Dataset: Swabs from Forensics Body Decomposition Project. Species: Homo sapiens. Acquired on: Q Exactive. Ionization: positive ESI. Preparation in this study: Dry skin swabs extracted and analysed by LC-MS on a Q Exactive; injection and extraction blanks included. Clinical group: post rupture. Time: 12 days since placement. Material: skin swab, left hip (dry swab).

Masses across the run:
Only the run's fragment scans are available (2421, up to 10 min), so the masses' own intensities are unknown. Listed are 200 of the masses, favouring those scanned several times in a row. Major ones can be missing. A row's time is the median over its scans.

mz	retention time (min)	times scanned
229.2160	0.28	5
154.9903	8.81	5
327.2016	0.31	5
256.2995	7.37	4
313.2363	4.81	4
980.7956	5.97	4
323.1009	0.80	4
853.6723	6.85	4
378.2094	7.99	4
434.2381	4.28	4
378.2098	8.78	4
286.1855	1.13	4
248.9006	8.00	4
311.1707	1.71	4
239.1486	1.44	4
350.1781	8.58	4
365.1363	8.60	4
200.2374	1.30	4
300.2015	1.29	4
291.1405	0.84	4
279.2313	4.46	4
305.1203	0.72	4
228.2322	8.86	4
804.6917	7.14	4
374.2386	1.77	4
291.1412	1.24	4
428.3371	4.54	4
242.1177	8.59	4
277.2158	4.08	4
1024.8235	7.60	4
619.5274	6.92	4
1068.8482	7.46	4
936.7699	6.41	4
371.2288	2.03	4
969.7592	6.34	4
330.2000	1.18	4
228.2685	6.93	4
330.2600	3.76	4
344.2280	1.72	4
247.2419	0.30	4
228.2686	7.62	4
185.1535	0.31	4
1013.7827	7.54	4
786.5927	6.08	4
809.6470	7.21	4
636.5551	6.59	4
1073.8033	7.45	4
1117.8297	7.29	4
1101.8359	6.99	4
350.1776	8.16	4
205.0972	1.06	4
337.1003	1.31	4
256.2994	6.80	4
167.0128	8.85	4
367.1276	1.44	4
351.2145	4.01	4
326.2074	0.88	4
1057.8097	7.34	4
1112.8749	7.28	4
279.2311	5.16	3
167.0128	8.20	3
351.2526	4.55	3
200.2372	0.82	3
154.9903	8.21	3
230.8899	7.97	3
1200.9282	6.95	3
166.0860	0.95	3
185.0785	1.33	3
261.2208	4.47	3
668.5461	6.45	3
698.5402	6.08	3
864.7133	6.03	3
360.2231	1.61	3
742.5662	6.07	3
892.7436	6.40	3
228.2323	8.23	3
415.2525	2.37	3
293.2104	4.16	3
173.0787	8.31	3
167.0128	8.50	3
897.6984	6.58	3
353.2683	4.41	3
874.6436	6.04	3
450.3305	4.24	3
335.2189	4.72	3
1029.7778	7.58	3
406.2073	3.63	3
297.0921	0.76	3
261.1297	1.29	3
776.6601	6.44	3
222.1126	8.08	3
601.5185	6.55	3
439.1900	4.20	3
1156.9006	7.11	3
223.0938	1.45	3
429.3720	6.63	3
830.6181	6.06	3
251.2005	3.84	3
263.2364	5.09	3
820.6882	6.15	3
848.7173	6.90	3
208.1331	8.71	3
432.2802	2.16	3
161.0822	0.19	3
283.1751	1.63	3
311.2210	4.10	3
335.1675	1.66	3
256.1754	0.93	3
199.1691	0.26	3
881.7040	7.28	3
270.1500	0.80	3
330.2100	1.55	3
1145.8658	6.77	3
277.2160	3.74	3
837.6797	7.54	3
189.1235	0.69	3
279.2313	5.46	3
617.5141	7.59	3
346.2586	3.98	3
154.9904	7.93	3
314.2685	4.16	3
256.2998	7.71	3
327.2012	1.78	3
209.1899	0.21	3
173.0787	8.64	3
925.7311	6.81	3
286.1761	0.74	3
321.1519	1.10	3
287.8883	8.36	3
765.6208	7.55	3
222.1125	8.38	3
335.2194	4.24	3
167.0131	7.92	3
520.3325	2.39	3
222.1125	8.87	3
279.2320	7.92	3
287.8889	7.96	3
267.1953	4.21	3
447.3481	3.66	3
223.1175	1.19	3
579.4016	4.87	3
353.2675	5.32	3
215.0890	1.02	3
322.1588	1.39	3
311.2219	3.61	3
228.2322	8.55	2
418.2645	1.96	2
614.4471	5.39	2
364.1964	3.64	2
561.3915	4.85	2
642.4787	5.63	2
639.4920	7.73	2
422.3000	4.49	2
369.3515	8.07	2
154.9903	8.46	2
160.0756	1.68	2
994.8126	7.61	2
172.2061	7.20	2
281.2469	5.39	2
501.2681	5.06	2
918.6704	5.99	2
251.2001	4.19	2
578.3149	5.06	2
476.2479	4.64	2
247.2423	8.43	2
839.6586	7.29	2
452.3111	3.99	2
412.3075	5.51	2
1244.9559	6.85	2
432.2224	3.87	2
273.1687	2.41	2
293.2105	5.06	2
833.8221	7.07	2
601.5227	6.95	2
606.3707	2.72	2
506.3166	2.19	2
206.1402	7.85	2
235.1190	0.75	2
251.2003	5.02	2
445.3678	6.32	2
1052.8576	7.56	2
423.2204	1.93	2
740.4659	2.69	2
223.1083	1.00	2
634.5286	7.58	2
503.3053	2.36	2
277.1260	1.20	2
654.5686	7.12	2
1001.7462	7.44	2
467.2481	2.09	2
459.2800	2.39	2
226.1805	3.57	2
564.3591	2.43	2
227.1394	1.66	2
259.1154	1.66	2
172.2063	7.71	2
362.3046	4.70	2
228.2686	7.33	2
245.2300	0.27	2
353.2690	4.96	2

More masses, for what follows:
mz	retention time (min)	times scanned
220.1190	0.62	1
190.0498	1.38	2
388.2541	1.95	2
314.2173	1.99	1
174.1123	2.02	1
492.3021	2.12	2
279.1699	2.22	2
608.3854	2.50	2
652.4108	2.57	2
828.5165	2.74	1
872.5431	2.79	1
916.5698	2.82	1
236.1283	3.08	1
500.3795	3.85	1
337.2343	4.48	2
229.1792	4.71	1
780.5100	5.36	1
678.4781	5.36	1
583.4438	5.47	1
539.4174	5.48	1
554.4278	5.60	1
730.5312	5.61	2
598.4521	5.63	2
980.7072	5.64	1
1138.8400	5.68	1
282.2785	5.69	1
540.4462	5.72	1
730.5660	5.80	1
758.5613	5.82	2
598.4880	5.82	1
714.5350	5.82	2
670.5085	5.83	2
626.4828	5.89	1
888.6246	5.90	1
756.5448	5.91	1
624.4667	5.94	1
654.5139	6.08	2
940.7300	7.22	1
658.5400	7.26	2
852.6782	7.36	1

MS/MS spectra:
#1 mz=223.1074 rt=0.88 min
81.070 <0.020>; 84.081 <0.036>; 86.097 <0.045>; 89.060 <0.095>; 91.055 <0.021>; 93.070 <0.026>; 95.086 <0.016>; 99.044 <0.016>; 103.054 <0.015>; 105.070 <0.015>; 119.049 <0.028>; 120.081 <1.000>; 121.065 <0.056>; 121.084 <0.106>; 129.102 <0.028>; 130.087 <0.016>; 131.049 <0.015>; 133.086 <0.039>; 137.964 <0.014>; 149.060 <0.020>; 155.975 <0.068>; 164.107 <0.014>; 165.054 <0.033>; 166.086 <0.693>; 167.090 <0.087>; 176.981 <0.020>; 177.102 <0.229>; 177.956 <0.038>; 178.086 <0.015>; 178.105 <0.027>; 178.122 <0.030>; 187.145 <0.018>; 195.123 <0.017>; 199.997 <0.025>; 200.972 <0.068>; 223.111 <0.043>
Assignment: Glycyl-L-phenylalanine, C11H14N2O3, [M+H]+, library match (level 2). SMILES NCC(=O)NC(Cc1ccccc1)C(=O)O.
Peak assignments:
  84.081 C5H10N+
  86.097 C5H12N+
  91.055 C7H7+ benzyl/tropylium
  93.070 C7H9+ (*Cc1ccccc1)
  103.054 C8H7+
  119.049 C8H7O+
  120.081 C8H10N+ phenylalanine immonium
  121.065 C8H9O+
  131.049 C9H7O+ (loss of C2H8N2O2)
  149.060 C9H9O2+ (*C(Cc1ccccc1)C(=O)O)
  165.054 C9H9O3+ (loss of C2H6N2)
  166.086 C9H12NO2+ (*NC(Cc1ccccc1)C(=O)O)
  177.102 C10H13N2O+ (loss of CH2O2)
  178.086 C10H12NO2+ (loss of CH3NO)

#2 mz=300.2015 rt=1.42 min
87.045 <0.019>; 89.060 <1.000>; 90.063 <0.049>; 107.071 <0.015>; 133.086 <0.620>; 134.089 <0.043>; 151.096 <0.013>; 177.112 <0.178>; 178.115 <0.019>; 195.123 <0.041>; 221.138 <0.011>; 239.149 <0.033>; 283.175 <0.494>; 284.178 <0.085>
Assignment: [M+NH4]+ of C12H26O7: Hexaethylene glycol, OCCOCCOCCOCCOCCOCCO. Likely class: Organooxygen compounds.
Possible structures for C12H26O7 [M+NH4]+ (probability):
  Hexaethylene glycol, OCCOCCOCCOCCOCCOCCO: 0.94
  other: 0.06
Peak assignments:
  89.060 C4H9O2+ (*CCOCCO)
  195.123 C8H19O5+ (*OCCOCCOCCOCCO)
  283.175 C12H27O7+ (loss of NH3)

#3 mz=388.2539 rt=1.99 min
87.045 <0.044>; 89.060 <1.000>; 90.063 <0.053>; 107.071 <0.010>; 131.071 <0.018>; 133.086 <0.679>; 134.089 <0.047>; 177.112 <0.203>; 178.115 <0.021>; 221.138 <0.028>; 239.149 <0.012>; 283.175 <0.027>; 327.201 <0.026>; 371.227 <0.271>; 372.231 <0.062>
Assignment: [M+NH4]+ of C16H34O9: Octaethylene glycol, OCCOCCOCCOCCOCCOCCOCCOCCO. Likely class: Organooxygen compounds.
Possible structures for C16H34O9 [M+NH4]+ (probability):
  Octaethylene glycol, OCCOCCOCCOCCOCCOCCOCCOCCO: 0.90
  other: 0.10
Peak assignments:
  87.045 C4H7O2+
  89.060 C4H9O2+ (*CCOCCO)
  177.112 C8H17O4+ (*CCOCCOCCOCCO)
  371.227 C16H35O9+ (loss of NH3)

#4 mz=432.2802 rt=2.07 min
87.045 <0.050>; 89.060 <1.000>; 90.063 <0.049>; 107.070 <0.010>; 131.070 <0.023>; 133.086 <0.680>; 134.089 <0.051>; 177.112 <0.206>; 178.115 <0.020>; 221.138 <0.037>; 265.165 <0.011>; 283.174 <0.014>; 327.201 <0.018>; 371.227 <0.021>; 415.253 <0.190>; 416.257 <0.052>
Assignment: Likely Nonaethylene glycol, OCCOCCOCCOCCOCCOCCOCCOCCOCCO (C18H38O10, [M+NH4]+).
Possible structures for C18H38O10 [M+NH4]+ (probability):
  Nonaethylene glycol, OCCOCCOCCOCCOCCOCCOCCOCCOCCO: 0.88
  other: 0.12
Peak assignments:
  87.045 C4H7O2+
  89.060 C4H9O2+ (*CCOCCO)
  177.112 C8H17O4+ (*CCOCCOCCOCCO)
  415.253 C18H39O10+ (loss of NH3)

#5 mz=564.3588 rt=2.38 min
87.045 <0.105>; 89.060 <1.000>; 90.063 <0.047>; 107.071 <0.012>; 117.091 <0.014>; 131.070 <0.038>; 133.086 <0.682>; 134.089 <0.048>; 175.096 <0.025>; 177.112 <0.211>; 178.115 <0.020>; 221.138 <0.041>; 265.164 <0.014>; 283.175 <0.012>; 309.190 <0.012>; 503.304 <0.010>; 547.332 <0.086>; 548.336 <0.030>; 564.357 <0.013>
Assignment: [M+NH4]+ of dodecaethylene glycol (C24H50O13); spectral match. OCCOCCOCCOCCOCCOCCOCCOCCOCCOCCOCCOCCO. Class: Organooxygen compounds.
Peak assignments:
  87.045 C4H7O2+
  89.060 C4H9O2+ (*CCOCCO)
  117.091 C6H13O2+
  131.070 C6H11O3+
  175.096 C8H15O4+
  177.112 C8H17O4+ (*CCOCCOCCOCCO)
  221.138 C10H21O5+ (*CCOCCOCCOCCOCCO)
  265.164 C12H25O6+ (*CCOCCOCCOCCOCCOCCO)
  309.190 C14H29O7+ (*CCOCCOCCOCCOCCOCCOCCO)
  547.332 C24H51O13+ (loss of NH3)
  564.357 C24H54NO13+ precursor

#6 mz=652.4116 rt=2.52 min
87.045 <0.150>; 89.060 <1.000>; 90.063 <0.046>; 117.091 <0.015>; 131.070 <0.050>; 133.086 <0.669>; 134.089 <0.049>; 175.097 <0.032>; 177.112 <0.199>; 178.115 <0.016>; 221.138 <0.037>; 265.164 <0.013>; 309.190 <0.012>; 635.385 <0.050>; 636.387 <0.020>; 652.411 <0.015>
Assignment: Tentative: HO-PEG14-OH (C28H58O15, [M+NH4]+), OCCOCCOCCOCCOCCOCCOCCOCCOCCOCCOCCOCCOCCOCCO, or a close isomer.
Peak assignments:
  87.045 C4H7O2+
  89.060 C4H9O2+
  117.091 C6H13O2+
  131.070 C6H11O3+
  175.097 C8H15O4+
  177.112 C8H17O4+
  221.138 C10H21O5+
  652.411 C28H62NO15+ precursor

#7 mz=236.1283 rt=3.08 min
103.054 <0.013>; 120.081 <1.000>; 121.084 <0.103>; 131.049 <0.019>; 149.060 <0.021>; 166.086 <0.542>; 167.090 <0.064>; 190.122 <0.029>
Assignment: Phe-C4:0, C13H17NO3, [M+H]+, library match (level 2). SMILES CCCC(=O)NC(Cc1ccccc1)C(=O)O.
Peak assignments:
  103.054 C8H7+
  120.081 C8H10N+ phenylalanine immonium
  131.049 C9H7O+
  149.060 C9H9O2+ (*C(Cc1ccccc1)C(=O)O)
  166.086 C9H12NO2+ (*NC(Cc1ccccc1)C(=O)O)
  190.122 C12H16NO+ (loss of CH2O2)

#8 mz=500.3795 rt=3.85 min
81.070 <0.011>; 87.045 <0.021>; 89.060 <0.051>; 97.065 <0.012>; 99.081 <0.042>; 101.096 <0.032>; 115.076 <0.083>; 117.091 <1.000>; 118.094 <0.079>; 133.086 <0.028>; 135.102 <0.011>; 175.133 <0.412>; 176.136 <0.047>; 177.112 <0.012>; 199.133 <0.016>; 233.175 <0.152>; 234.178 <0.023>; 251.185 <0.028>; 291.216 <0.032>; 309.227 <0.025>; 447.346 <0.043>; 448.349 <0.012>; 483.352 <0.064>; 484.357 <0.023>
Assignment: Likely PPG (8), CC(O)COC(C)COC(C)COC(C)COC(C)COC(C)COC(C)COC(C)CO (C24H50O9, [M+NH4]+).
Possible structures for C24H50O9 [M+NH4]+ (probability):
  PPG (8), CC(O)COC(C)COC(C)COC(C)COC(C)COC(C)COC(C)COC(C)CO: 0.76
  OCCCOCCCOCCCOCCCOCCCOCCCOCCCOCCCO: 0.05
  CC(O)COC(C)COC(C)COC(C)COCC(C)OCC(C)OCC(C)OCC(C)O: 0.04
  other: 0.15
Peak assignments:
  89.060 C4H9O2+ (*COC(C)CO)
  99.081 C6H11O+
  115.076 C6H11O2+
  117.091 C6H13O2+
  175.133 C9H19O3+
  233.175 C12H25O4+
  483.352 C24H51O9+ (loss of NH3)

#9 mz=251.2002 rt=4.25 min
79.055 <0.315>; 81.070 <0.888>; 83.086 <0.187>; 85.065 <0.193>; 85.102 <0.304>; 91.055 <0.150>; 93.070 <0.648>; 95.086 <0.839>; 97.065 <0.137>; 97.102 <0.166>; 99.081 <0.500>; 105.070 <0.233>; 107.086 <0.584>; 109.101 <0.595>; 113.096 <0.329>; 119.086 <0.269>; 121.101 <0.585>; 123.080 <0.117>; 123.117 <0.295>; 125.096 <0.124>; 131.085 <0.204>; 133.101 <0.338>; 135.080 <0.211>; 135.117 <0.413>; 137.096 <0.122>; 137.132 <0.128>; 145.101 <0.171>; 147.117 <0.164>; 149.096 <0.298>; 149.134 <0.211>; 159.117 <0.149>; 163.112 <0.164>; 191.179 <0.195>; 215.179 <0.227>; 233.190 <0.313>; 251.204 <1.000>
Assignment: Formula C16H26O2, ion [M+H]+. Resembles Sclareolide (CC1(C)CCCC2(C)C1CCC1(C)OC(=O)CC12) but not peak for peak; possibly an isomer.
Peak assignments:
  79.055 C6H7+
  81.070 C6H9+
  83.086 C6H11+
  85.065 C5H9O+
  91.055 C7H7+
  93.070 C7H9+
  95.086 C7H11+
  97.065 C6H9O+
  97.102 C7H13+
  105.070 C8H9+
  107.086 C8H11+
  109.101 C8H13+
  119.086 C9H11+
  123.080 C8H11O+
  123.117 C9H15+
  131.085 C10H11+
  135.117 C10H15+
  137.096 C9H13O+
  137.132 C10H17+
  147.117 C11H15+
  149.096 C10H13O+
  163.112 C11H15O+ (loss of C5H12O)
  191.179 C14H23+ (loss of C2H4O2)
  215.179 C16H23+ (loss of 2 H2O)
  233.190 C16H25O+ (loss of H2O)

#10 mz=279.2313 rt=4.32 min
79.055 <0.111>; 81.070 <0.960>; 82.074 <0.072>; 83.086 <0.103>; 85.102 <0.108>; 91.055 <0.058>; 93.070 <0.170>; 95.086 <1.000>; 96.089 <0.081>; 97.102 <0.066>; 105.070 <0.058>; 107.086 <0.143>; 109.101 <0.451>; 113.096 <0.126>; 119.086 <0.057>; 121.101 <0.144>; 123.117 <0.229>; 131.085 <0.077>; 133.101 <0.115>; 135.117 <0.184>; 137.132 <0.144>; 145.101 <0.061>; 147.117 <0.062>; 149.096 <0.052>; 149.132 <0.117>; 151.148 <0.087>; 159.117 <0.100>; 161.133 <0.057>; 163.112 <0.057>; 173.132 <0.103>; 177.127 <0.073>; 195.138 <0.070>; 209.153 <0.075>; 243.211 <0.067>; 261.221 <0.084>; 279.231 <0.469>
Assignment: Lipid FA 18:3 (C18H30O2, [M+H]+), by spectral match.
Peak assignments:
  79.055 C6H7+
  81.070 C6H9+
  83.086 C6H11+
  91.055 C7H7+
  93.070 C7H9+
  95.086 C7H11+
  97.102 C7H13+
  105.070 C8H9+
  107.086 C8H11+
  109.101 C8H13+
  119.086 C9H11+
  123.117 C9H15+
  131.085 C10H11+
  135.117 C10H15+
  137.132 C10H17+
  145.101 C11H13+
  147.117 C11H15+
  149.096 C10H13O+
  149.132 C11H17+
  151.148 C11H19+
  161.133 C12H17+
  163.112 C11H15O+
  177.127 C12H17O+
  195.138 C12H19O2+ (loss of C6H12)
  209.153 C13H21O2+ (loss of C5H10)
  243.211 C18H27+ (loss of 2 H2O)
  261.221 C18H29O+ (loss of H2O)
  279.231 C18H31O2+ precursor

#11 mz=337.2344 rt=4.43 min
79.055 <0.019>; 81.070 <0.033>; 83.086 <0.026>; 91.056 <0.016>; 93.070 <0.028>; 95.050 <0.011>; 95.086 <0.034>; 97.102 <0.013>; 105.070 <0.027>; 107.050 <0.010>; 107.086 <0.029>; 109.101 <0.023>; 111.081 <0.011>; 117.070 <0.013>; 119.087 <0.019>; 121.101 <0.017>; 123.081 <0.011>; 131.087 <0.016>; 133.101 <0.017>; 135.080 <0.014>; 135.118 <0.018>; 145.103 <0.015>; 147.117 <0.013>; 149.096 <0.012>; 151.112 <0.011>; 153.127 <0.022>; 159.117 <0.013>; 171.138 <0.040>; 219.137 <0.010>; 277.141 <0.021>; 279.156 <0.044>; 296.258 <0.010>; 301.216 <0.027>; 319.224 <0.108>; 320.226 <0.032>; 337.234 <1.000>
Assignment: Tentatively the lipid FA 18:1;O2 (C18H34O4, [M+Na]+).
Peak assignments:
  79.055 C6H7+
  81.070 C6H9+
  83.086 C6H11+
  93.070 C7H9+
  95.050 C6H7O+
  95.086 C7H11+
  97.102 C7H13+
  105.070 C8H9+
  107.050 C7H7O+
  107.086 C8H11+
  109.101 C8H13+
  111.081 C7H11O+
  117.070 C9H9+
  123.081 C8H11O+
  135.080 C9H11O+
  147.117 C11H15+
  149.096 C10H13O+
  151.112 C10H15O+
  153.127 C10H17O+
  159.117 C12H15+
  171.138 C10H19O2+
  279.156 C14H24NaO4+ (loss of C4H10)
  319.224 C18H32NaO3+ (loss of H2O)
  337.234 C18H34NaO4+ precursor

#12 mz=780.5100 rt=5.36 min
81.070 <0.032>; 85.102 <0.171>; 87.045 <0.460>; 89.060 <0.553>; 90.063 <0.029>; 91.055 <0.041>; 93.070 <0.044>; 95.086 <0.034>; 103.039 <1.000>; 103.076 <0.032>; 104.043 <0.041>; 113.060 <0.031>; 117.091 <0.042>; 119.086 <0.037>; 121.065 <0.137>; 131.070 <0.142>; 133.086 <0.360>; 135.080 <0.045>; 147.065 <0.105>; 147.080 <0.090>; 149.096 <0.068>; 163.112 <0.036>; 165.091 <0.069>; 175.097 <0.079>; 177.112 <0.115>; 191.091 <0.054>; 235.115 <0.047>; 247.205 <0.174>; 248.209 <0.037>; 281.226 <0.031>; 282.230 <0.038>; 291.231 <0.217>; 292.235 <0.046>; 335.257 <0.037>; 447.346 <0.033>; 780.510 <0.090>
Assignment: [M+NH4]+ of C39H70O14; a weak lead is CCCCCCCCCc1ccc(OCCOCCOCCOCCOCCOCCOCCOCCOCCOCCOCCOCC(=O)O)cc1 or something close to it. Likely class: Phenol ethers.
Possible structures for C39H70O14 [M+NH4]+ (probability):
  CCCCCCCCCc1ccc(OCCOCCOCCOCCOCCOCCOCCOCCOCCOCCOCCOCC(=O)O)cc1: 0.43
  CCC(C)CCC(CC)c1ccc(OCCOCCOCCOCCOCCOCCOCCOCCOCCOCCOCCOCC(=O)O)cc1: 0.06
  other: 0.51
Peak assignments:
  85.102 C6H13+
  87.045 C4H7O2+
  89.060 C4H9O2+
  91.055 C7H7+
  93.070 C7H9+
  103.039 C4H7O3+
  117.091 C6H13O2+
  121.065 C8H9O+
  131.070 C6H11O3+
  135.080 C9H11O+
  147.065 C6H11O4+
  147.080 C10H11O+
  149.096 C10H13O+
  165.091 C10H13O2+
  175.097 C8H15O4+
  177.112 C8H17O4+
  191.091 C8H15O5+
  247.205 C17H27O+
  291.231 C19H31O2+
  780.510 C39H74NO14+ precursor

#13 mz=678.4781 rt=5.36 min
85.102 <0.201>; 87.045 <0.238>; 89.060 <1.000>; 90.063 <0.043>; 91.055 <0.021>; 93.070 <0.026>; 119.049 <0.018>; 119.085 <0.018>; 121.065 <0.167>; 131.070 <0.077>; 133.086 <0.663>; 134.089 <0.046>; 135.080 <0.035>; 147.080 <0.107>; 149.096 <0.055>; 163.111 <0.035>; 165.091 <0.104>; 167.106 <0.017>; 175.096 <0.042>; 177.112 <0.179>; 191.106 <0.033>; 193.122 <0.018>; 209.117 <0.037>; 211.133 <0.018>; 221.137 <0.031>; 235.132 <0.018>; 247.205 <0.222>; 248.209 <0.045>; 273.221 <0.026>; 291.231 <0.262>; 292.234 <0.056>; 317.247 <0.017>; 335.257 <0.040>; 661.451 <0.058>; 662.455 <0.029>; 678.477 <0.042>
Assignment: [M+NH4]+ of C35H64O11; a weak lead is CCCCCCCCCc1ccc(OCCOCCOCCOCCOCCOCCOCCOCCOCCOCCO)cc1 or something close to it. Likely class: Phenol ethers.
Possible structures for C35H64O11 [M+NH4]+ (probability):
  CCCCCCCCCc1ccc(OCCOCCOCCOCCOCCOCCOCCOCCOCCOCCO)cc1: 0.18
  CCCCCCC(C)(C)c1ccc(OCCOCCOCCOCCOCCOCCOCCOCCOCCOCCO)cc1: 0.14
  CC(C)CC(C)CC(C)c1ccc(OCCOCCOCCOCCOCCOCCOCCOCCOCCOCCO)cc1: 0.06
  other: 0.62
Peak assignments:
  85.102 C6H13+
  87.045 C4H7O2+
  89.060 C4H9O2+
  121.065 C8H9O+
  131.070 C6H11O3+
  147.080 C10H11O+
  149.096 C10H13O+
  165.091 C10H13O2+
  175.096 C8H15O4+
  177.112 C8H17O4+
  247.205 C17H27O+
  291.231 C19H31O2+
  661.451 C35H65O11+ (loss of NH3)
  678.477 C35H68NO11+ precursor

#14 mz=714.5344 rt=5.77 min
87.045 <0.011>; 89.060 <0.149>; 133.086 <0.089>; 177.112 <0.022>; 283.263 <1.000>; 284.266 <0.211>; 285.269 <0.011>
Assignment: [M+NH4]+ of C36H72O12; probably CCCCCCCCCCCCCCCC(=O)OCCOCCOCCOCCOCCOCCOCCOCCOCCOCCO or a near isomer. Likely class: Fatty Acyls.
Peak assignments:
  89.060 C4H9O2+
  283.263 C18H35O2+

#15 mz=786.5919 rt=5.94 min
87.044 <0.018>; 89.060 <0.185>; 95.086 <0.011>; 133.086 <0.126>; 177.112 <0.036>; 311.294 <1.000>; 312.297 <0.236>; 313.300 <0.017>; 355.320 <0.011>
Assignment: [M+NH4]+ of C40H80O13; a weak lead is CCCCCCCCCCCCCCCCCC(=O)OCCOCCOCCOCCOCCOCCOCCOCCOCCOCCOCCO or something close to it. Likely class: Fatty Acyls.
Peak assignments:
  89.060 C4H9O2+
  311.294 C20H39O2+

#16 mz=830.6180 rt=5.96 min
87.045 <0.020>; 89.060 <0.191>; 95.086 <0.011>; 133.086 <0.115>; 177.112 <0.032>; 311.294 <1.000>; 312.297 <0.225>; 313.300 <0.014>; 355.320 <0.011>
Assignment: [M+NH4]+ of C42H84O14; probably CCCCCCCCCCCCCCCCCC(=O)OCCOCCOCCOCCOCCOCCOCCOCCOCCOCCOCCOCCO or a near isomer. Likely class: Fatty Acyls.
Peak assignments:
  89.060 C4H9O2+
  311.294 C20H39O2+

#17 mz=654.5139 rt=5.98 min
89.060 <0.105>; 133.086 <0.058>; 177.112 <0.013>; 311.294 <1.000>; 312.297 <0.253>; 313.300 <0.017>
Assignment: [M+NH4]+ of C34H68O10; probably CCCCCCCCCCCCCCCCCC(=O)OCCOCCOCCOCCOCCOCCOCCOCCO or a near isomer. Likely class: Fatty Acyls.
Peak assignments:
  311.294 C20H39O2+

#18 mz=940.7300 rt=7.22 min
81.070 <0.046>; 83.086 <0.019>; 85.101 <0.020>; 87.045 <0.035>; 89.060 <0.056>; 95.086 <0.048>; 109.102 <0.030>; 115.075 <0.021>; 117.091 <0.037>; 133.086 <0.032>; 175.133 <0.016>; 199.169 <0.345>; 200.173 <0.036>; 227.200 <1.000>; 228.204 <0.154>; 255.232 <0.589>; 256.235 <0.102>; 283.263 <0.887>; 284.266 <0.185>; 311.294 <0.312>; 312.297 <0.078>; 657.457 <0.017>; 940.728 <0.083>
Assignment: [M+NH4]+ of C50H98O14; a weak lead is CCCCCCCCCCCCCCCC(=O)OCCOCCOCCOCCOCCOCCOCCOCCOCCOCCOCCOC(=O)CCCCCCCCCCC or something close to it.
Peak assignments:
  81.070 C6H9+
  95.086 C7H11+
  199.169 C12H23O2+
  227.200 C14H27O2+
  255.232 C16H31O2+
  283.263 C18H35O2+
  311.294 C20H39O2+
  940.728 C50H102NO14+ precursor

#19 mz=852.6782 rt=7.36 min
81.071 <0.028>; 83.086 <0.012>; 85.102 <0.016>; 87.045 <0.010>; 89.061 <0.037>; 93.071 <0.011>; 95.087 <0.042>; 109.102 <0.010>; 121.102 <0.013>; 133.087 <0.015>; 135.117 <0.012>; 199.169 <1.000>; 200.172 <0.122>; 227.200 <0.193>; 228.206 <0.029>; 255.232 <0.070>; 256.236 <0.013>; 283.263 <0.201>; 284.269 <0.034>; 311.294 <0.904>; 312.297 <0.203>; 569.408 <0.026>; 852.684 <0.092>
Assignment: [M+NH4]+ of C46H90O12; a weak lead is CCCCCCCCCCCCCCCCCC(=O)OCCOCCOCCOCCOCCOCCOCCOCCOCCOC(=O)CCCCCCCCC or something close to it.
Peak assignments:
  95.087 C7H11+
  199.169 C12H23O2+
  227.200 C14H27O2+
  255.232 C16H31O2+
  283.263 C18H35O2+
  311.294 C20H39O2+
  852.684 C46H94NO12+ precursor

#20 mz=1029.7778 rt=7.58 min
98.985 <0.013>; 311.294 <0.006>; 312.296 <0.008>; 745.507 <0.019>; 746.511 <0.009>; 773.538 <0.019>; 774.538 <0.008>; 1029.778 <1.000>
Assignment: [M+Na]+ of C56H110O14; a weak lead is CCCCCCCCCCCCCCCCCC(=O)OCCOCCOCCOCCOCCOCCOCCOCCOCCOCCOCCOC(=O)CCCCCCCCCCCCCCC or something close to it.
Peak assignments:
  311.294 C20H39O2+
  745.507 C38H74NaO12+
  773.538 C40H78NaO12+
  1029.778 C56H110NaO14+ precursor

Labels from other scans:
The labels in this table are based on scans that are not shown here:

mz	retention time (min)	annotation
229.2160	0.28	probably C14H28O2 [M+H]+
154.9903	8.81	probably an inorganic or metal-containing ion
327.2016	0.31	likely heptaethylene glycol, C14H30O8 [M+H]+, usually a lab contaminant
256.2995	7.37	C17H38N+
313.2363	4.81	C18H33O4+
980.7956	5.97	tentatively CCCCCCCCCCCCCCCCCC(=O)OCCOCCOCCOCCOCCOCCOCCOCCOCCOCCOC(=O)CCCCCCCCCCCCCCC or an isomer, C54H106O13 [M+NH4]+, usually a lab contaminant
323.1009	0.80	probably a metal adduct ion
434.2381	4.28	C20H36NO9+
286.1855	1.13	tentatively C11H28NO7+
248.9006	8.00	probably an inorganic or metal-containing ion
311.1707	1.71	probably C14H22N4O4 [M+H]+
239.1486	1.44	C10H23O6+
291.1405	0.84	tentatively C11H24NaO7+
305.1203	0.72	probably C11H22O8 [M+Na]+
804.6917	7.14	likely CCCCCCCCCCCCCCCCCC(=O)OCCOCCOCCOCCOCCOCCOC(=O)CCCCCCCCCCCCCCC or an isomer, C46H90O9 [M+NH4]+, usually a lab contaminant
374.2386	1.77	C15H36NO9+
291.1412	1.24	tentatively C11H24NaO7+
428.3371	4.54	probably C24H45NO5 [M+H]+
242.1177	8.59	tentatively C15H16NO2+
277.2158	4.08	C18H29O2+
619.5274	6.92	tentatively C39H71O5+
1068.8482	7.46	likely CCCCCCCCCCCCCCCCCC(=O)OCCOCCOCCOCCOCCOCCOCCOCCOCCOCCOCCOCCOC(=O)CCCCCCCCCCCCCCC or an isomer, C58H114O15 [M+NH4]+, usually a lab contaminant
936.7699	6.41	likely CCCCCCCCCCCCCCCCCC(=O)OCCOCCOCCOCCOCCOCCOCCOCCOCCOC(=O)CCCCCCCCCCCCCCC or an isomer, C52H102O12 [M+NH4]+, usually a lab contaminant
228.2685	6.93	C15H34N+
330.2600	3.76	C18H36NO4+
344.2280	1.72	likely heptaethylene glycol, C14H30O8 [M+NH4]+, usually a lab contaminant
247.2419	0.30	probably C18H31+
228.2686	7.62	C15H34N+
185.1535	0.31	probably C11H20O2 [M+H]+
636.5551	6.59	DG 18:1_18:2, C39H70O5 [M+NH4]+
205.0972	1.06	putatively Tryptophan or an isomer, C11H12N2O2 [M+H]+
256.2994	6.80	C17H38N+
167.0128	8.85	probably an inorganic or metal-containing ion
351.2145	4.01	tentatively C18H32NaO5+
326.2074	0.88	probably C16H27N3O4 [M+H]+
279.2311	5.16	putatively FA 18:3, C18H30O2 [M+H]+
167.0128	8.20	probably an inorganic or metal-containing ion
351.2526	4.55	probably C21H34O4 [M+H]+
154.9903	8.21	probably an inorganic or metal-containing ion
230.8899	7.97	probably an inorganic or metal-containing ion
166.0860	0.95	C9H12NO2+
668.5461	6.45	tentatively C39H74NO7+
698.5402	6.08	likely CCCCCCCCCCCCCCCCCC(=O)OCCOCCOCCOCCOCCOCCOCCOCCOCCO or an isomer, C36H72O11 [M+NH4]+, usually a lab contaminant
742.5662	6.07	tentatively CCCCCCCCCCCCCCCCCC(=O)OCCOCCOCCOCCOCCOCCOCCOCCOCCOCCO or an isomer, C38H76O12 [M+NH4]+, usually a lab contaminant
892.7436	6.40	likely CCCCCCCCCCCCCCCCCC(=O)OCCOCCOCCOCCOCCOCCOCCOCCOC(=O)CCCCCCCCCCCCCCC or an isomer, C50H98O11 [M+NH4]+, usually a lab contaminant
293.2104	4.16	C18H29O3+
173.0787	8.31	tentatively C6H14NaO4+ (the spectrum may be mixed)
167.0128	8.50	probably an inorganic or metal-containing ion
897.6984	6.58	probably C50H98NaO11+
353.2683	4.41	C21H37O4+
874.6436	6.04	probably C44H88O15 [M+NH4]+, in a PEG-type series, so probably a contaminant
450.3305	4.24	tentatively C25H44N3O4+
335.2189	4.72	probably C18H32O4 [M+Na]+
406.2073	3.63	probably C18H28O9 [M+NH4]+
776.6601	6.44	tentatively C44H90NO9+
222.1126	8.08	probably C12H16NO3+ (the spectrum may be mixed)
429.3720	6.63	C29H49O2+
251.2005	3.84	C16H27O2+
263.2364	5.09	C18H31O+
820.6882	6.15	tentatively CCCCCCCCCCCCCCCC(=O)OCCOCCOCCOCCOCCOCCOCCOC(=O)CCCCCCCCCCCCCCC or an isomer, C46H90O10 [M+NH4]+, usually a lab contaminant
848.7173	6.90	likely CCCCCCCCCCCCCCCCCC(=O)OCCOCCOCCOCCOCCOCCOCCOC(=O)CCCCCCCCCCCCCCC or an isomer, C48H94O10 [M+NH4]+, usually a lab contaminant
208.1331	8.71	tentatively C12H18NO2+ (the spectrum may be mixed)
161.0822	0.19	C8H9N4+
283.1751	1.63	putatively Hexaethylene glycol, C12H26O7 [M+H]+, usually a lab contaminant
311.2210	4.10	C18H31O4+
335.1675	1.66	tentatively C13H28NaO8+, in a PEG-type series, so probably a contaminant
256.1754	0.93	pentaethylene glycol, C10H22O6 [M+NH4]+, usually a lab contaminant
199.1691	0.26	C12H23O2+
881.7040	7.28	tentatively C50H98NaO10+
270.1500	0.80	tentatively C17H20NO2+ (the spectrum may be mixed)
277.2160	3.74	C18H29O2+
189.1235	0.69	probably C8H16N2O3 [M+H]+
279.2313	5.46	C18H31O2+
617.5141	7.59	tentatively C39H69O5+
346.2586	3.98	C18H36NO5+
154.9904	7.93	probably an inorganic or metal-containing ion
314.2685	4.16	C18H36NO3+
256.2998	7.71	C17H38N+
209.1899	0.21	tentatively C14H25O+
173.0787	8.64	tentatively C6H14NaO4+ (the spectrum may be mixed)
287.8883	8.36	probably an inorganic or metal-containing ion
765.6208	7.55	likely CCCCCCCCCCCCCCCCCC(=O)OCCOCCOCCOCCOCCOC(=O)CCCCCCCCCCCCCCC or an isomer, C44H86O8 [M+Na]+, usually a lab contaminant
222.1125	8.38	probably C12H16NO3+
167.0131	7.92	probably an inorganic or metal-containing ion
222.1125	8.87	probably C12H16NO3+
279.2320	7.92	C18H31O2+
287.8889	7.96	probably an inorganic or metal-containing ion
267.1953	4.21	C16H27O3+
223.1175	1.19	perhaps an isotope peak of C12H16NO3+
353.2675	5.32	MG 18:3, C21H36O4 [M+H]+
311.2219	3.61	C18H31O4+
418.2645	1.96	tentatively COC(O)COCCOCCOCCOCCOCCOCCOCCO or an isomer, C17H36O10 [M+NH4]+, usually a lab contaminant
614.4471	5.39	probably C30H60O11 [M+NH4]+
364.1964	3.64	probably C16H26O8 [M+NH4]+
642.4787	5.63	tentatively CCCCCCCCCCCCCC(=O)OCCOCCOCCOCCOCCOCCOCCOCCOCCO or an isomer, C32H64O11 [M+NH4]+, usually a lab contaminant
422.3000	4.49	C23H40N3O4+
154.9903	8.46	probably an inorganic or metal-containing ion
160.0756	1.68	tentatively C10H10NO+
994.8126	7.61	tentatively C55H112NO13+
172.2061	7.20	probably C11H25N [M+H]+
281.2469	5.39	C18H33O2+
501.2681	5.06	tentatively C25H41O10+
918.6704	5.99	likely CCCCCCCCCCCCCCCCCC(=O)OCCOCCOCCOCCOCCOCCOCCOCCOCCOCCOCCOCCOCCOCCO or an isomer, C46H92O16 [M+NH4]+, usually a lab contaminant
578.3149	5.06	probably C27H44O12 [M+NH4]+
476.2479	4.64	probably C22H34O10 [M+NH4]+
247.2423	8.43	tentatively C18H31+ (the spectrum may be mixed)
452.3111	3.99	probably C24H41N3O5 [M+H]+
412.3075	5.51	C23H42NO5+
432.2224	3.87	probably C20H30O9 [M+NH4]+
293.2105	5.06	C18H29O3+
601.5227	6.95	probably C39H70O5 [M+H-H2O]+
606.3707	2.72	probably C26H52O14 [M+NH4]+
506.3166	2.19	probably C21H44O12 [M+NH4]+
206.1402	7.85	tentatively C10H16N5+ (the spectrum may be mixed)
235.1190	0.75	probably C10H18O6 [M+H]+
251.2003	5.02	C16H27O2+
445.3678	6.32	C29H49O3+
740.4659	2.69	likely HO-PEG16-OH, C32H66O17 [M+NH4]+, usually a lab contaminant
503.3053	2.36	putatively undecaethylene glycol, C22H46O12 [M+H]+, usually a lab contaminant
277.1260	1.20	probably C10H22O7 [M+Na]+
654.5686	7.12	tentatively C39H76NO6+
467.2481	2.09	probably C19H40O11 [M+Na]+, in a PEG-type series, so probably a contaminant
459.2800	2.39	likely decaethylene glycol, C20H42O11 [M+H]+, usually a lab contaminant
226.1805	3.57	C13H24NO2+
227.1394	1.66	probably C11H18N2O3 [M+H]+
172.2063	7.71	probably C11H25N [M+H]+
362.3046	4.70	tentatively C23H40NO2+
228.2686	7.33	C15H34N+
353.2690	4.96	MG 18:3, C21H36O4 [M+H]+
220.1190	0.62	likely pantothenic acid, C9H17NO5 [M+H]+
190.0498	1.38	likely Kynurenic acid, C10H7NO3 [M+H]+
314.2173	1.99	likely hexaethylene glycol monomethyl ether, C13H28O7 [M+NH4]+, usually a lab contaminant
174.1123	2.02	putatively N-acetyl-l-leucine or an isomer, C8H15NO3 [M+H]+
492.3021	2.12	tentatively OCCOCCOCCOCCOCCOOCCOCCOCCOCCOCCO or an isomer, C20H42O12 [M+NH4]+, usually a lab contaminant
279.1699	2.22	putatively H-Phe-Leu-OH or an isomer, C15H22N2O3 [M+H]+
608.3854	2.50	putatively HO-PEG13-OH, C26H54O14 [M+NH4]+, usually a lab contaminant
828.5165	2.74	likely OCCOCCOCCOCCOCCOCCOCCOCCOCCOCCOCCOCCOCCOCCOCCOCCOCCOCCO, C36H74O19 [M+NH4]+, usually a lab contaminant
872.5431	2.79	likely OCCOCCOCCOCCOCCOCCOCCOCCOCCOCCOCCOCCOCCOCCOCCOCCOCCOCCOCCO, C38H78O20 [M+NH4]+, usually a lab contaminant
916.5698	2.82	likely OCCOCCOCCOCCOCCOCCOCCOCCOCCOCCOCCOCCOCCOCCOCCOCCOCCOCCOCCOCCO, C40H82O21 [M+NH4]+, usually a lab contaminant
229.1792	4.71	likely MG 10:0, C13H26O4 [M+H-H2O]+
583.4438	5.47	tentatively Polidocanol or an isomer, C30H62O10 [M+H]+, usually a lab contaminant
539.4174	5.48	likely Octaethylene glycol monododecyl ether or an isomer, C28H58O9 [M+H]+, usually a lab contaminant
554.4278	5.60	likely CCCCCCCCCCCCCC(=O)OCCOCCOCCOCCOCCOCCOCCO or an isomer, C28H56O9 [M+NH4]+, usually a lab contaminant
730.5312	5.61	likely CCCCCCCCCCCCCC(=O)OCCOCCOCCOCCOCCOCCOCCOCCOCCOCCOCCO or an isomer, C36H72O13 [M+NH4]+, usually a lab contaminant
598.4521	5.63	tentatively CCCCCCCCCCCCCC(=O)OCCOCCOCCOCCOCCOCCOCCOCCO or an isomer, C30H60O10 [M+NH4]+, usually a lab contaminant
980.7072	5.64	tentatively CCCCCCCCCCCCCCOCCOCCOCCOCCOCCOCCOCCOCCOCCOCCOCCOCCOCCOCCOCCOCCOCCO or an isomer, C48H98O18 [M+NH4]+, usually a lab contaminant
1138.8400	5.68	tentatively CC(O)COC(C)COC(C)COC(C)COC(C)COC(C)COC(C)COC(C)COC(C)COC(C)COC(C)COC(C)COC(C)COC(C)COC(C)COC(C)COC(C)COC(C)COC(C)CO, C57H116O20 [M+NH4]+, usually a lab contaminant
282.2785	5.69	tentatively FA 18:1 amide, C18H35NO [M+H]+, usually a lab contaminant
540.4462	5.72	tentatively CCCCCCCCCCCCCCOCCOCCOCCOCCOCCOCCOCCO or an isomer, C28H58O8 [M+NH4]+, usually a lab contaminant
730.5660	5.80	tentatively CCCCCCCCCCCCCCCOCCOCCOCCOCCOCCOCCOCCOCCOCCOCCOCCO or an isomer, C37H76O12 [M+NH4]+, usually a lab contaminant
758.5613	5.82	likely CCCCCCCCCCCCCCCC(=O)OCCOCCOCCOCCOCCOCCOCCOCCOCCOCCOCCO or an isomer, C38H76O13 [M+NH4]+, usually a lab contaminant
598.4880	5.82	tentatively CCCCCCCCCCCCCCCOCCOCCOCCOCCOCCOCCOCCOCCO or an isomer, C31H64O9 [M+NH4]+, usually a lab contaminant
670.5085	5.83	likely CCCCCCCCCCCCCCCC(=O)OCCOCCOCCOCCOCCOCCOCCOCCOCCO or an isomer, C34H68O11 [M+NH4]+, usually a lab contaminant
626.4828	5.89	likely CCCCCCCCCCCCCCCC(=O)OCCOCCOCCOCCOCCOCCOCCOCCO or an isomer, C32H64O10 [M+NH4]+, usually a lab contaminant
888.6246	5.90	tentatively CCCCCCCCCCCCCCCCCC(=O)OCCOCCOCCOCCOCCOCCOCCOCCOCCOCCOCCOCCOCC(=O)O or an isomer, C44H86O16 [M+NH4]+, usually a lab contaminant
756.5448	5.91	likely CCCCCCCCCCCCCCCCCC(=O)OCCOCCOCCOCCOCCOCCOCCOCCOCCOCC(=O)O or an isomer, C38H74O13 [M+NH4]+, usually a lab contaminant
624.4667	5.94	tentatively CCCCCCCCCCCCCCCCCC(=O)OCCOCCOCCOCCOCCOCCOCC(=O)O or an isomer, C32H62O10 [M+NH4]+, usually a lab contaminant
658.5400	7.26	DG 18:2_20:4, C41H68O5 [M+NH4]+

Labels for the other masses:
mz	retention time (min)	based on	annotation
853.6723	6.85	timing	probably [M+Na]+ of the molecule that gives 848.7173 (C48H94O10), usually a lab contaminant
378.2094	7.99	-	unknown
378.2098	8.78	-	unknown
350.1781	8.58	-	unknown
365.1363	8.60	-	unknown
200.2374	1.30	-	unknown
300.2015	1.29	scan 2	Hexaethylene glycol, C12H26O7 [M+NH4]+, usually a lab contaminant
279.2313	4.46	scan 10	putatively FA 18:3, C18H30O2 [M+H]+
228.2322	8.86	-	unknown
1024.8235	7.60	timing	probably [M+NH4]+ of the molecule that gives 1029.7778 (C56H110O14), usually a lab contaminant
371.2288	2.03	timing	probably [M+H]+ of the molecule that gives 388.2541 (Octaethylene glycol), usually a lab contaminant
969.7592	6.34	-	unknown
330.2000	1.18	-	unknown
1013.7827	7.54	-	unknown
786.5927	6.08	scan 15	tentatively CCCCCCCCCCCCCCCCCC(=O)OCCOCCOCCOCCOCCOCCOCCOCCOCCOCCOCCO or an isomer, C40H80O13 [M+NH4]+, usually a lab contaminant
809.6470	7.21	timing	probably [M+Na]+ of the molecule that gives 804.6917 (C46H90O9), usually a lab contaminant
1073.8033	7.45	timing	probably [M+Na]+ of the molecule that gives 1068.8482 (C58H114O15), usually a lab contaminant
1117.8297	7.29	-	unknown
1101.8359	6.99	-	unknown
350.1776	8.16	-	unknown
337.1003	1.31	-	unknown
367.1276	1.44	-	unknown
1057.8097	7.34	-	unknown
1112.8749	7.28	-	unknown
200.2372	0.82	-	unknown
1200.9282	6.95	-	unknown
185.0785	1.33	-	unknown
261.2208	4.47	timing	probably [M+H-H2O]+ of the molecule that gives 279.2313 (putatively FA 18:3)
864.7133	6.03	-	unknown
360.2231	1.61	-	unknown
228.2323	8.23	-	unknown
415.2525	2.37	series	probably a PEG-type polymer or detergent, one of a series with steps of C2H4O
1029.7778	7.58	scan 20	tentatively CCCCCCCCCCCCCCCCCC(=O)OCCOCCOCCOCCOCCOCCOCCOCCOCCOCCOCCOC(=O)CCCCCCCCCCCCCCC or an isomer, C56H110O14 [M+Na]+, usually a lab contaminant
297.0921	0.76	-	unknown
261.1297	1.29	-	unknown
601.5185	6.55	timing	probably [M+H-H2O]+ of the molecule that gives 636.5551 (DG 18:1_18:2)
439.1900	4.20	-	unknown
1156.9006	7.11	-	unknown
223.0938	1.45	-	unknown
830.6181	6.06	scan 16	likely CCCCCCCCCCCCCCCCCC(=O)OCCOCCOCCOCCOCCOCCOCCOCCOCCOCCOCCOCCO or an isomer, C42H84O14 [M+NH4]+, usually a lab contaminant
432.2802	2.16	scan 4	likely Nonaethylene glycol, C18H38O10 [M+NH4]+, usually a lab contaminant
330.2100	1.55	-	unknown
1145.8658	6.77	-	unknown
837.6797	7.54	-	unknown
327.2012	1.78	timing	probably [M+H]+ of the molecule that gives 344.2280 (likely heptaethylene glycol), usually a lab contaminant
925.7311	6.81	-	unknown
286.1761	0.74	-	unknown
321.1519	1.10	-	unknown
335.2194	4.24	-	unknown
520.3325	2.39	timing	probably [M+NH4]+ of the molecule that gives 503.3053 (putatively undecaethylene glycol), usually a lab contaminant
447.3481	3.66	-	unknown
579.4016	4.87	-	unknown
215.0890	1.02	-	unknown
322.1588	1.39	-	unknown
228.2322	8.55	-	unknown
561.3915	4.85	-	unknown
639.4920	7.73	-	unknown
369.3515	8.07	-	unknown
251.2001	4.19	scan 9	tentatively Sclareolide or an isomer, C16H26O2 [M+H]+
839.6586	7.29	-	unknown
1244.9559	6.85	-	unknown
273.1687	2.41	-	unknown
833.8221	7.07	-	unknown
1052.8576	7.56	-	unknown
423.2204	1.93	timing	probably [M+Na]+ of the molecule that gives 418.2645 (tentatively COC(O)COCCOCCOCCOCCOCCOCCOCCO or an isomer), usually a lab contaminant
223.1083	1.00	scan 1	putatively Glycyl-L-phenylalanine, C11H14N2O3 [M+H]+
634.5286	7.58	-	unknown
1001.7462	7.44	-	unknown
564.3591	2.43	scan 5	putatively dodecaethylene glycol, C24H50O13 [M+NH4]+, usually a lab contaminant
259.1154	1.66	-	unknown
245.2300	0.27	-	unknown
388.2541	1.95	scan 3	Octaethylene glycol, C16H34O9 [M+NH4]+, usually a lab contaminant
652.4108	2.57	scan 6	tentatively HO-PEG14-OH or an isomer, C28H58O15 [M+NH4]+, usually a lab contaminant
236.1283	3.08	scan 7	putatively Phe-C4:0, C13H17NO3 [M+H]+
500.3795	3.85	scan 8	likely PPG (8), C24H50O9 [M+NH4]+, usually a lab contaminant
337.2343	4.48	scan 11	tentatively FA 18:1;O2, C18H34O4 [M+Na]+
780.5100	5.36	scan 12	tentatively CCCCCCCCCc1ccc(OCCOCCOCCOCCOCCOCCOCCOCCOCCOCCOCCOCC(=O)O)cc1 or an isomer, C39H70O14 [M+NH4]+, usually a lab contaminant
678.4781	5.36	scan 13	tentatively CCCCCCCCCc1ccc(OCCOCCOCCOCCOCCOCCOCCOCCOCCOCCO)cc1 or an isomer, C35H64O11 [M+NH4]+, usually a lab contaminant
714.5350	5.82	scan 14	likely CCCCCCCCCCCCCCCC(=O)OCCOCCOCCOCCOCCOCCOCCOCCOCCOCCO or an isomer, C36H72O12 [M+NH4]+, usually a lab contaminant
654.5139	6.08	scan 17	likely CCCCCCCCCCCCCCCCCC(=O)OCCOCCOCCOCCOCCOCCOCCOCCO or an isomer, C34H68O10 [M+NH4]+, usually a lab contaminant
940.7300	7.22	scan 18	tentatively CCCCCCCCCCCCCCCC(=O)OCCOCCOCCOCCOCCOCCOCCOCCOCCOCCOCCOC(=O)CCCCCCCCCCC or an isomer, C50H98O14 [M+NH4]+, usually a lab contaminant
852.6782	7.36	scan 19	tentatively CCCCCCCCCCCCCCCCCC(=O)OCCOCCOCCOCCOCCOCCOCCOCCOCCOC(=O)CCCCCCCCC or an isomer, C46H90O12 [M+NH4]+, usually a lab contaminant

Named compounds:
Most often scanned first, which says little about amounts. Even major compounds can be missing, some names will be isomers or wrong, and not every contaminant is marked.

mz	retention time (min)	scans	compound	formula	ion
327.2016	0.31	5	likely heptaethylene glycol, usually a lab contaminant	C14H30O8	[M+H]+
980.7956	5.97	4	tentatively CCCCCCCCCCCCCCCCCC(=O)OCCOCCOCCOCCOCCOCCOCCOCCOCCOCCOC(=O)CCCCCCCCCCCCCCC or an isomer, usually a lab contaminant	C54H106O13	[M+NH4]+
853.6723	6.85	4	likely CCCCCCCCCCCCCCCCCC(=O)OCCOCCOCCOCCOCCOCCOCCOC(=O)CCCCCCCCCCCCCCC or an isomer, usually a lab contaminant	C48H94O10	probably [M+Na]+
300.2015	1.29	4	Hexaethylene glycol, usually a lab contaminant	C12H26O7	[M+NH4]+
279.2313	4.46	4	putatively FA 18:3	C18H30O2	[M+H]+
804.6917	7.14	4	likely CCCCCCCCCCCCCCCCCC(=O)OCCOCCOCCOCCOCCOCCOC(=O)CCCCCCCCCCCCCCC or an isomer, usually a lab contaminant	C46H90O9	[M+NH4]+
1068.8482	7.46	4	likely CCCCCCCCCCCCCCCCCC(=O)OCCOCCOCCOCCOCCOCCOCCOCCOCCOCCOCCOCCOC(=O)CCCCCCCCCCCCCCC or an isomer, usually a lab contaminant	C58H114O15	[M+NH4]+
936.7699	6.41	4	likely CCCCCCCCCCCCCCCCCC(=O)OCCOCCOCCOCCOCCOCCOCCOCCOCCOC(=O)CCCCCCCCCCCCCCC or an isomer, usually a lab contaminant	C52H102O12	[M+NH4]+
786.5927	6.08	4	tentatively CCCCCCCCCCCCCCCCCC(=O)OCCOCCOCCOCCOCCOCCOCCOCCOCCOCCOCCO or an isomer, usually a lab contaminant	C40H80O13	[M+NH4]+
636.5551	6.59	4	DG 18:1_18:2	C39H70O5	[M+NH4]+
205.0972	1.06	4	putatively Tryptophan or an isomer	C11H12N2O2	[M+H]+
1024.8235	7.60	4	tentatively CCCCCCCCCCCCCCCCCC(=O)OCCOCCOCCOCCOCCOCCOCCOCCOCCOCCOCCOC(=O)CCCCCCCCCCCCCCC or an isomer, usually a lab contaminant	C56H110O14	probably [M+NH4]+
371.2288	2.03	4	Octaethylene glycol, usually a lab contaminant	C16H34O9	probably [M+H]+
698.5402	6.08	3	likely CCCCCCCCCCCCCCCCCC(=O)OCCOCCOCCOCCOCCOCCOCCOCCOCCO or an isomer, usually a lab contaminant	C36H72O11	[M+NH4]+
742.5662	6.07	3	tentatively CCCCCCCCCCCCCCCCCC(=O)OCCOCCOCCOCCOCCOCCOCCOCCOCCOCCO or an isomer, usually a lab contaminant	C38H76O12	[M+NH4]+
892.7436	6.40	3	likely CCCCCCCCCCCCCCCCCC(=O)OCCOCCOCCOCCOCCOCCOCCOCCOC(=O)CCCCCCCCCCCCCCC or an isomer, usually a lab contaminant	C50H98O11	[M+NH4]+
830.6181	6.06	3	likely CCCCCCCCCCCCCCCCCC(=O)OCCOCCOCCOCCOCCOCCOCCOCCOCCOCCOCCOCCO or an isomer, usually a lab contaminant	C42H84O14	[M+NH4]+
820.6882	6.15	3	tentatively CCCCCCCCCCCCCCCC(=O)OCCOCCOCCOCCOCCOCCOCCOC(=O)CCCCCCCCCCCCCCC or an isomer, usually a lab contaminant	C46H90O10	[M+NH4]+
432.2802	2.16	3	likely Nonaethylene glycol, usually a lab contaminant	C18H38O10	[M+NH4]+
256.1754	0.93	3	pentaethylene glycol, usually a lab contaminant	C10H22O6	[M+NH4]+
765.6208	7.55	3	likely CCCCCCCCCCCCCCCCCC(=O)OCCOCCOCCOCCOCCOC(=O)CCCCCCCCCCCCCCC or an isomer, usually a lab contaminant	C44H86O8	[M+Na]+
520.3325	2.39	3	putatively undecaethylene glycol, usually a lab contaminant	C22H46O12	probably [M+NH4]+
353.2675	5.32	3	MG 18:3	C21H36O4	[M+H]+
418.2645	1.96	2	tentatively COC(O)COCCOCCOCCOCCOCCOCCOCCO or an isomer, usually a lab contaminant	C17H36O10	[M+NH4]+
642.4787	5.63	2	tentatively CCCCCCCCCCCCCC(=O)OCCOCCOCCOCCOCCOCCOCCOCCOCCO or an isomer, usually a lab contaminant	C32H64O11	[M+NH4]+
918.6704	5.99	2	likely CCCCCCCCCCCCCCCCCC(=O)OCCOCCOCCOCCOCCOCCOCCOCCOCCOCCOCCOCCOCCOCCO or an isomer, usually a lab contaminant	C46H92O16	[M+NH4]+
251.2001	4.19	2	tentatively Sclareolide or an isomer	C16H26O2	[M+H]+
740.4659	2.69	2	likely HO-PEG16-OH, usually a lab contaminant	C32H66O17	[M+NH4]+
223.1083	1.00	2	putatively Glycyl-L-phenylalanine	C11H14N2O3	[M+H]+
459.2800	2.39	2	likely decaethylene glycol, usually a lab contaminant	C20H42O11	[M+H]+
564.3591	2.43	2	putatively dodecaethylene glycol, usually a lab contaminant	C24H50O13	[M+NH4]+
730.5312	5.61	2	likely CCCCCCCCCCCCCC(=O)OCCOCCOCCOCCOCCOCCOCCOCCOCCOCCOCCO or an isomer, usually a lab contaminant	C36H72O13	[M+NH4]+
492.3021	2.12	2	tentatively OCCOCCOCCOCCOCCOOCCOCCOCCOCCOCCO or an isomer, usually a lab contaminant	C20H42O12	[M+NH4]+
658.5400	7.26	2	DG 18:2_20:4	C41H68O5	[M+NH4]+
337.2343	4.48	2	tentatively FA 18:1;O2	C18H34O4	[M+Na]+
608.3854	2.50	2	putatively HO-PEG13-OH, usually a lab contaminant	C26H54O14	[M+NH4]+
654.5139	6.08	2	likely CCCCCCCCCCCCCCCCCC(=O)OCCOCCOCCOCCOCCOCCOCCOCCO or an isomer, usually a lab contaminant	C34H68O10	[M+NH4]+
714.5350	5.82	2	likely CCCCCCCCCCCCCCCC(=O)OCCOCCOCCOCCOCCOCCOCCOCCOCCOCCO or an isomer, usually a lab contaminant	C36H72O12	[M+NH4]+
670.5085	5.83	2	likely CCCCCCCCCCCCCCCC(=O)OCCOCCOCCOCCOCCOCCOCCOCCOCCO or an isomer, usually a lab contaminant	C34H68O11	[M+NH4]+
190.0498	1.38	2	likely Kynurenic acid	C10H7NO3	[M+H]+
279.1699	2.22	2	putatively H-Phe-Leu-OH or an isomer	C15H22N2O3	[M+H]+
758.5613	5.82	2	likely CCCCCCCCCCCCCCCC(=O)OCCOCCOCCOCCOCCOCCOCCOCCOCCOCCOCCO or an isomer, usually a lab contaminant	C38H76O13	[M+NH4]+
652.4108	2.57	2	tentatively HO-PEG14-OH or an isomer, usually a lab contaminant	C28H58O15	[M+NH4]+
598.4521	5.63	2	tentatively CCCCCCCCCCCCCC(=O)OCCOCCOCCOCCOCCOCCOCCOCCO or an isomer, usually a lab contaminant	C30H60O10	[M+NH4]+
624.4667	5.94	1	tentatively CCCCCCCCCCCCCCCCCC(=O)OCCOCCOCCOCCOCCOCCOCC(=O)O or an isomer, usually a lab contaminant	C32H62O10	[M+NH4]+
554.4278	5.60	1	likely CCCCCCCCCCCCCC(=O)OCCOCCOCCOCCOCCOCCOCCO or an isomer, usually a lab contaminant	C28H56O9	[M+NH4]+
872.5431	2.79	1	likely OCCOCCOCCOCCOCCOCCOCCOCCOCCOCCOCCOCCOCCOCCOCCOCCOCCOCCOCCO, usually a lab contaminant	C38H78O20	[M+NH4]+
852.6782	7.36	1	tentatively CCCCCCCCCCCCCCCCCC(=O)OCCOCCOCCOCCOCCOCCOCCOCCOCCOC(=O)CCCCCCCCC or an isomer, usually a lab contaminant	C46H90O12	[M+NH4]+
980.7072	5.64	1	tentatively CCCCCCCCCCCCCCOCCOCCOCCOCCOCCOCCOCCOCCOCCOCCOCCOCCOCCOCCOCCOCCOCCO or an isomer, usually a lab contaminant	C48H98O18	[M+NH4]+
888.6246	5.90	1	tentatively CCCCCCCCCCCCCCCCCC(=O)OCCOCCOCCOCCOCCOCCOCCOCCOCCOCCOCCOCCOCC(=O)O or an isomer, usually a lab contaminant	C44H86O16	[M+NH4]+
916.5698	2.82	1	likely OCCOCCOCCOCCOCCOCCOCCOCCOCCOCCOCCOCCOCCOCCOCCOCCOCCOCCOCCOCCO, usually a lab contaminant	C40H82O21	[M+NH4]+
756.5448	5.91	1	likely CCCCCCCCCCCCCCCCCC(=O)OCCOCCOCCOCCOCCOCCOCCOCCOCCOCC(=O)O or an isomer, usually a lab contaminant	C38H74O13	[M+NH4]+
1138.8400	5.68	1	tentatively CC(O)COC(C)COC(C)COC(C)COC(C)COC(C)COC(C)COC(C)COC(C)COC(C)COC(C)COC(C)COC(C)COC(C)COC(C)COC(C)COC(C)COC(C)COC(C)CO, usually a lab contaminant	C57H116O20	[M+NH4]+
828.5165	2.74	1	likely OCCOCCOCCOCCOCCOCCOCCOCCOCCOCCOCCOCCOCCOCCOCCOCCOCCOCCO, usually a lab contaminant	C36H74O19	[M+NH4]+
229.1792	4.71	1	likely MG 10:0	C13H26O4	[M+H-H2O]+
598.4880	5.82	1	tentatively CCCCCCCCCCCCCCCOCCOCCOCCOCCOCCOCCOCCOCCO or an isomer, usually a lab contaminant	C31H64O9	[M+NH4]+
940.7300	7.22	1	tentatively CCCCCCCCCCCCCCCC(=O)OCCOCCOCCOCCOCCOCCOCCOCCOCCOCCOCCOC(=O)CCCCCCCCCCC or an isomer, usually a lab contaminant	C50H98O14	[M+NH4]+
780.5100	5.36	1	tentatively CCCCCCCCCc1ccc(OCCOCCOCCOCCOCCOCCOCCOCCOCCOCCOCCOCC(=O)O)cc1 or an isomer, usually a lab contaminant	C39H70O14	[M+NH4]+
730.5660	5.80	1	tentatively CCCCCCCCCCCCCCCOCCOCCOCCOCCOCCOCCOCCOCCOCCOCCOCCO or an isomer, usually a lab contaminant	C37H76O12	[M+NH4]+
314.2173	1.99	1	likely hexaethylene glycol monomethyl ether, usually a lab contaminant	C13H28O7	[M+NH4]+
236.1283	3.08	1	putatively Phe-C4:0	C13H17NO3	[M+H]+
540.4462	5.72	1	tentatively CCCCCCCCCCCCCCOCCOCCOCCOCCOCCOCCOCCO or an isomer, usually a lab contaminant	C28H58O8	[M+NH4]+
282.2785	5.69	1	tentatively FA 18:1 amide, usually a lab contaminant	C18H35NO	[M+H]+
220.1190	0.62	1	likely pantothenic acid	C9H17NO5	[M+H]+
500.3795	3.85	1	likely PPG (8), usually a lab contaminant	C24H50O9	[M+NH4]+
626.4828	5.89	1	likely CCCCCCCCCCCCCCCC(=O)OCCOCCOCCOCCOCCOCCOCCOCCO or an isomer, usually a lab contaminant	C32H64O10	[M+NH4]+
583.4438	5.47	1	tentatively Polidocanol or an isomer, usually a lab contaminant	C30H62O10	[M+H]+
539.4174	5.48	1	likely Octaethylene glycol monododecyl ether or an isomer, usually a lab contaminant	C28H58O9	[M+H]+
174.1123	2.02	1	putatively N-acetyl-l-leucine or an isomer	C8H15NO3	[M+H]+
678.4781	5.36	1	tentatively CCCCCCCCCc1ccc(OCCOCCOCCOCCOCCOCCOCCOCCOCCOCCO)cc1 or an isomer, usually a lab contaminant	C35H64O11	[M+NH4]+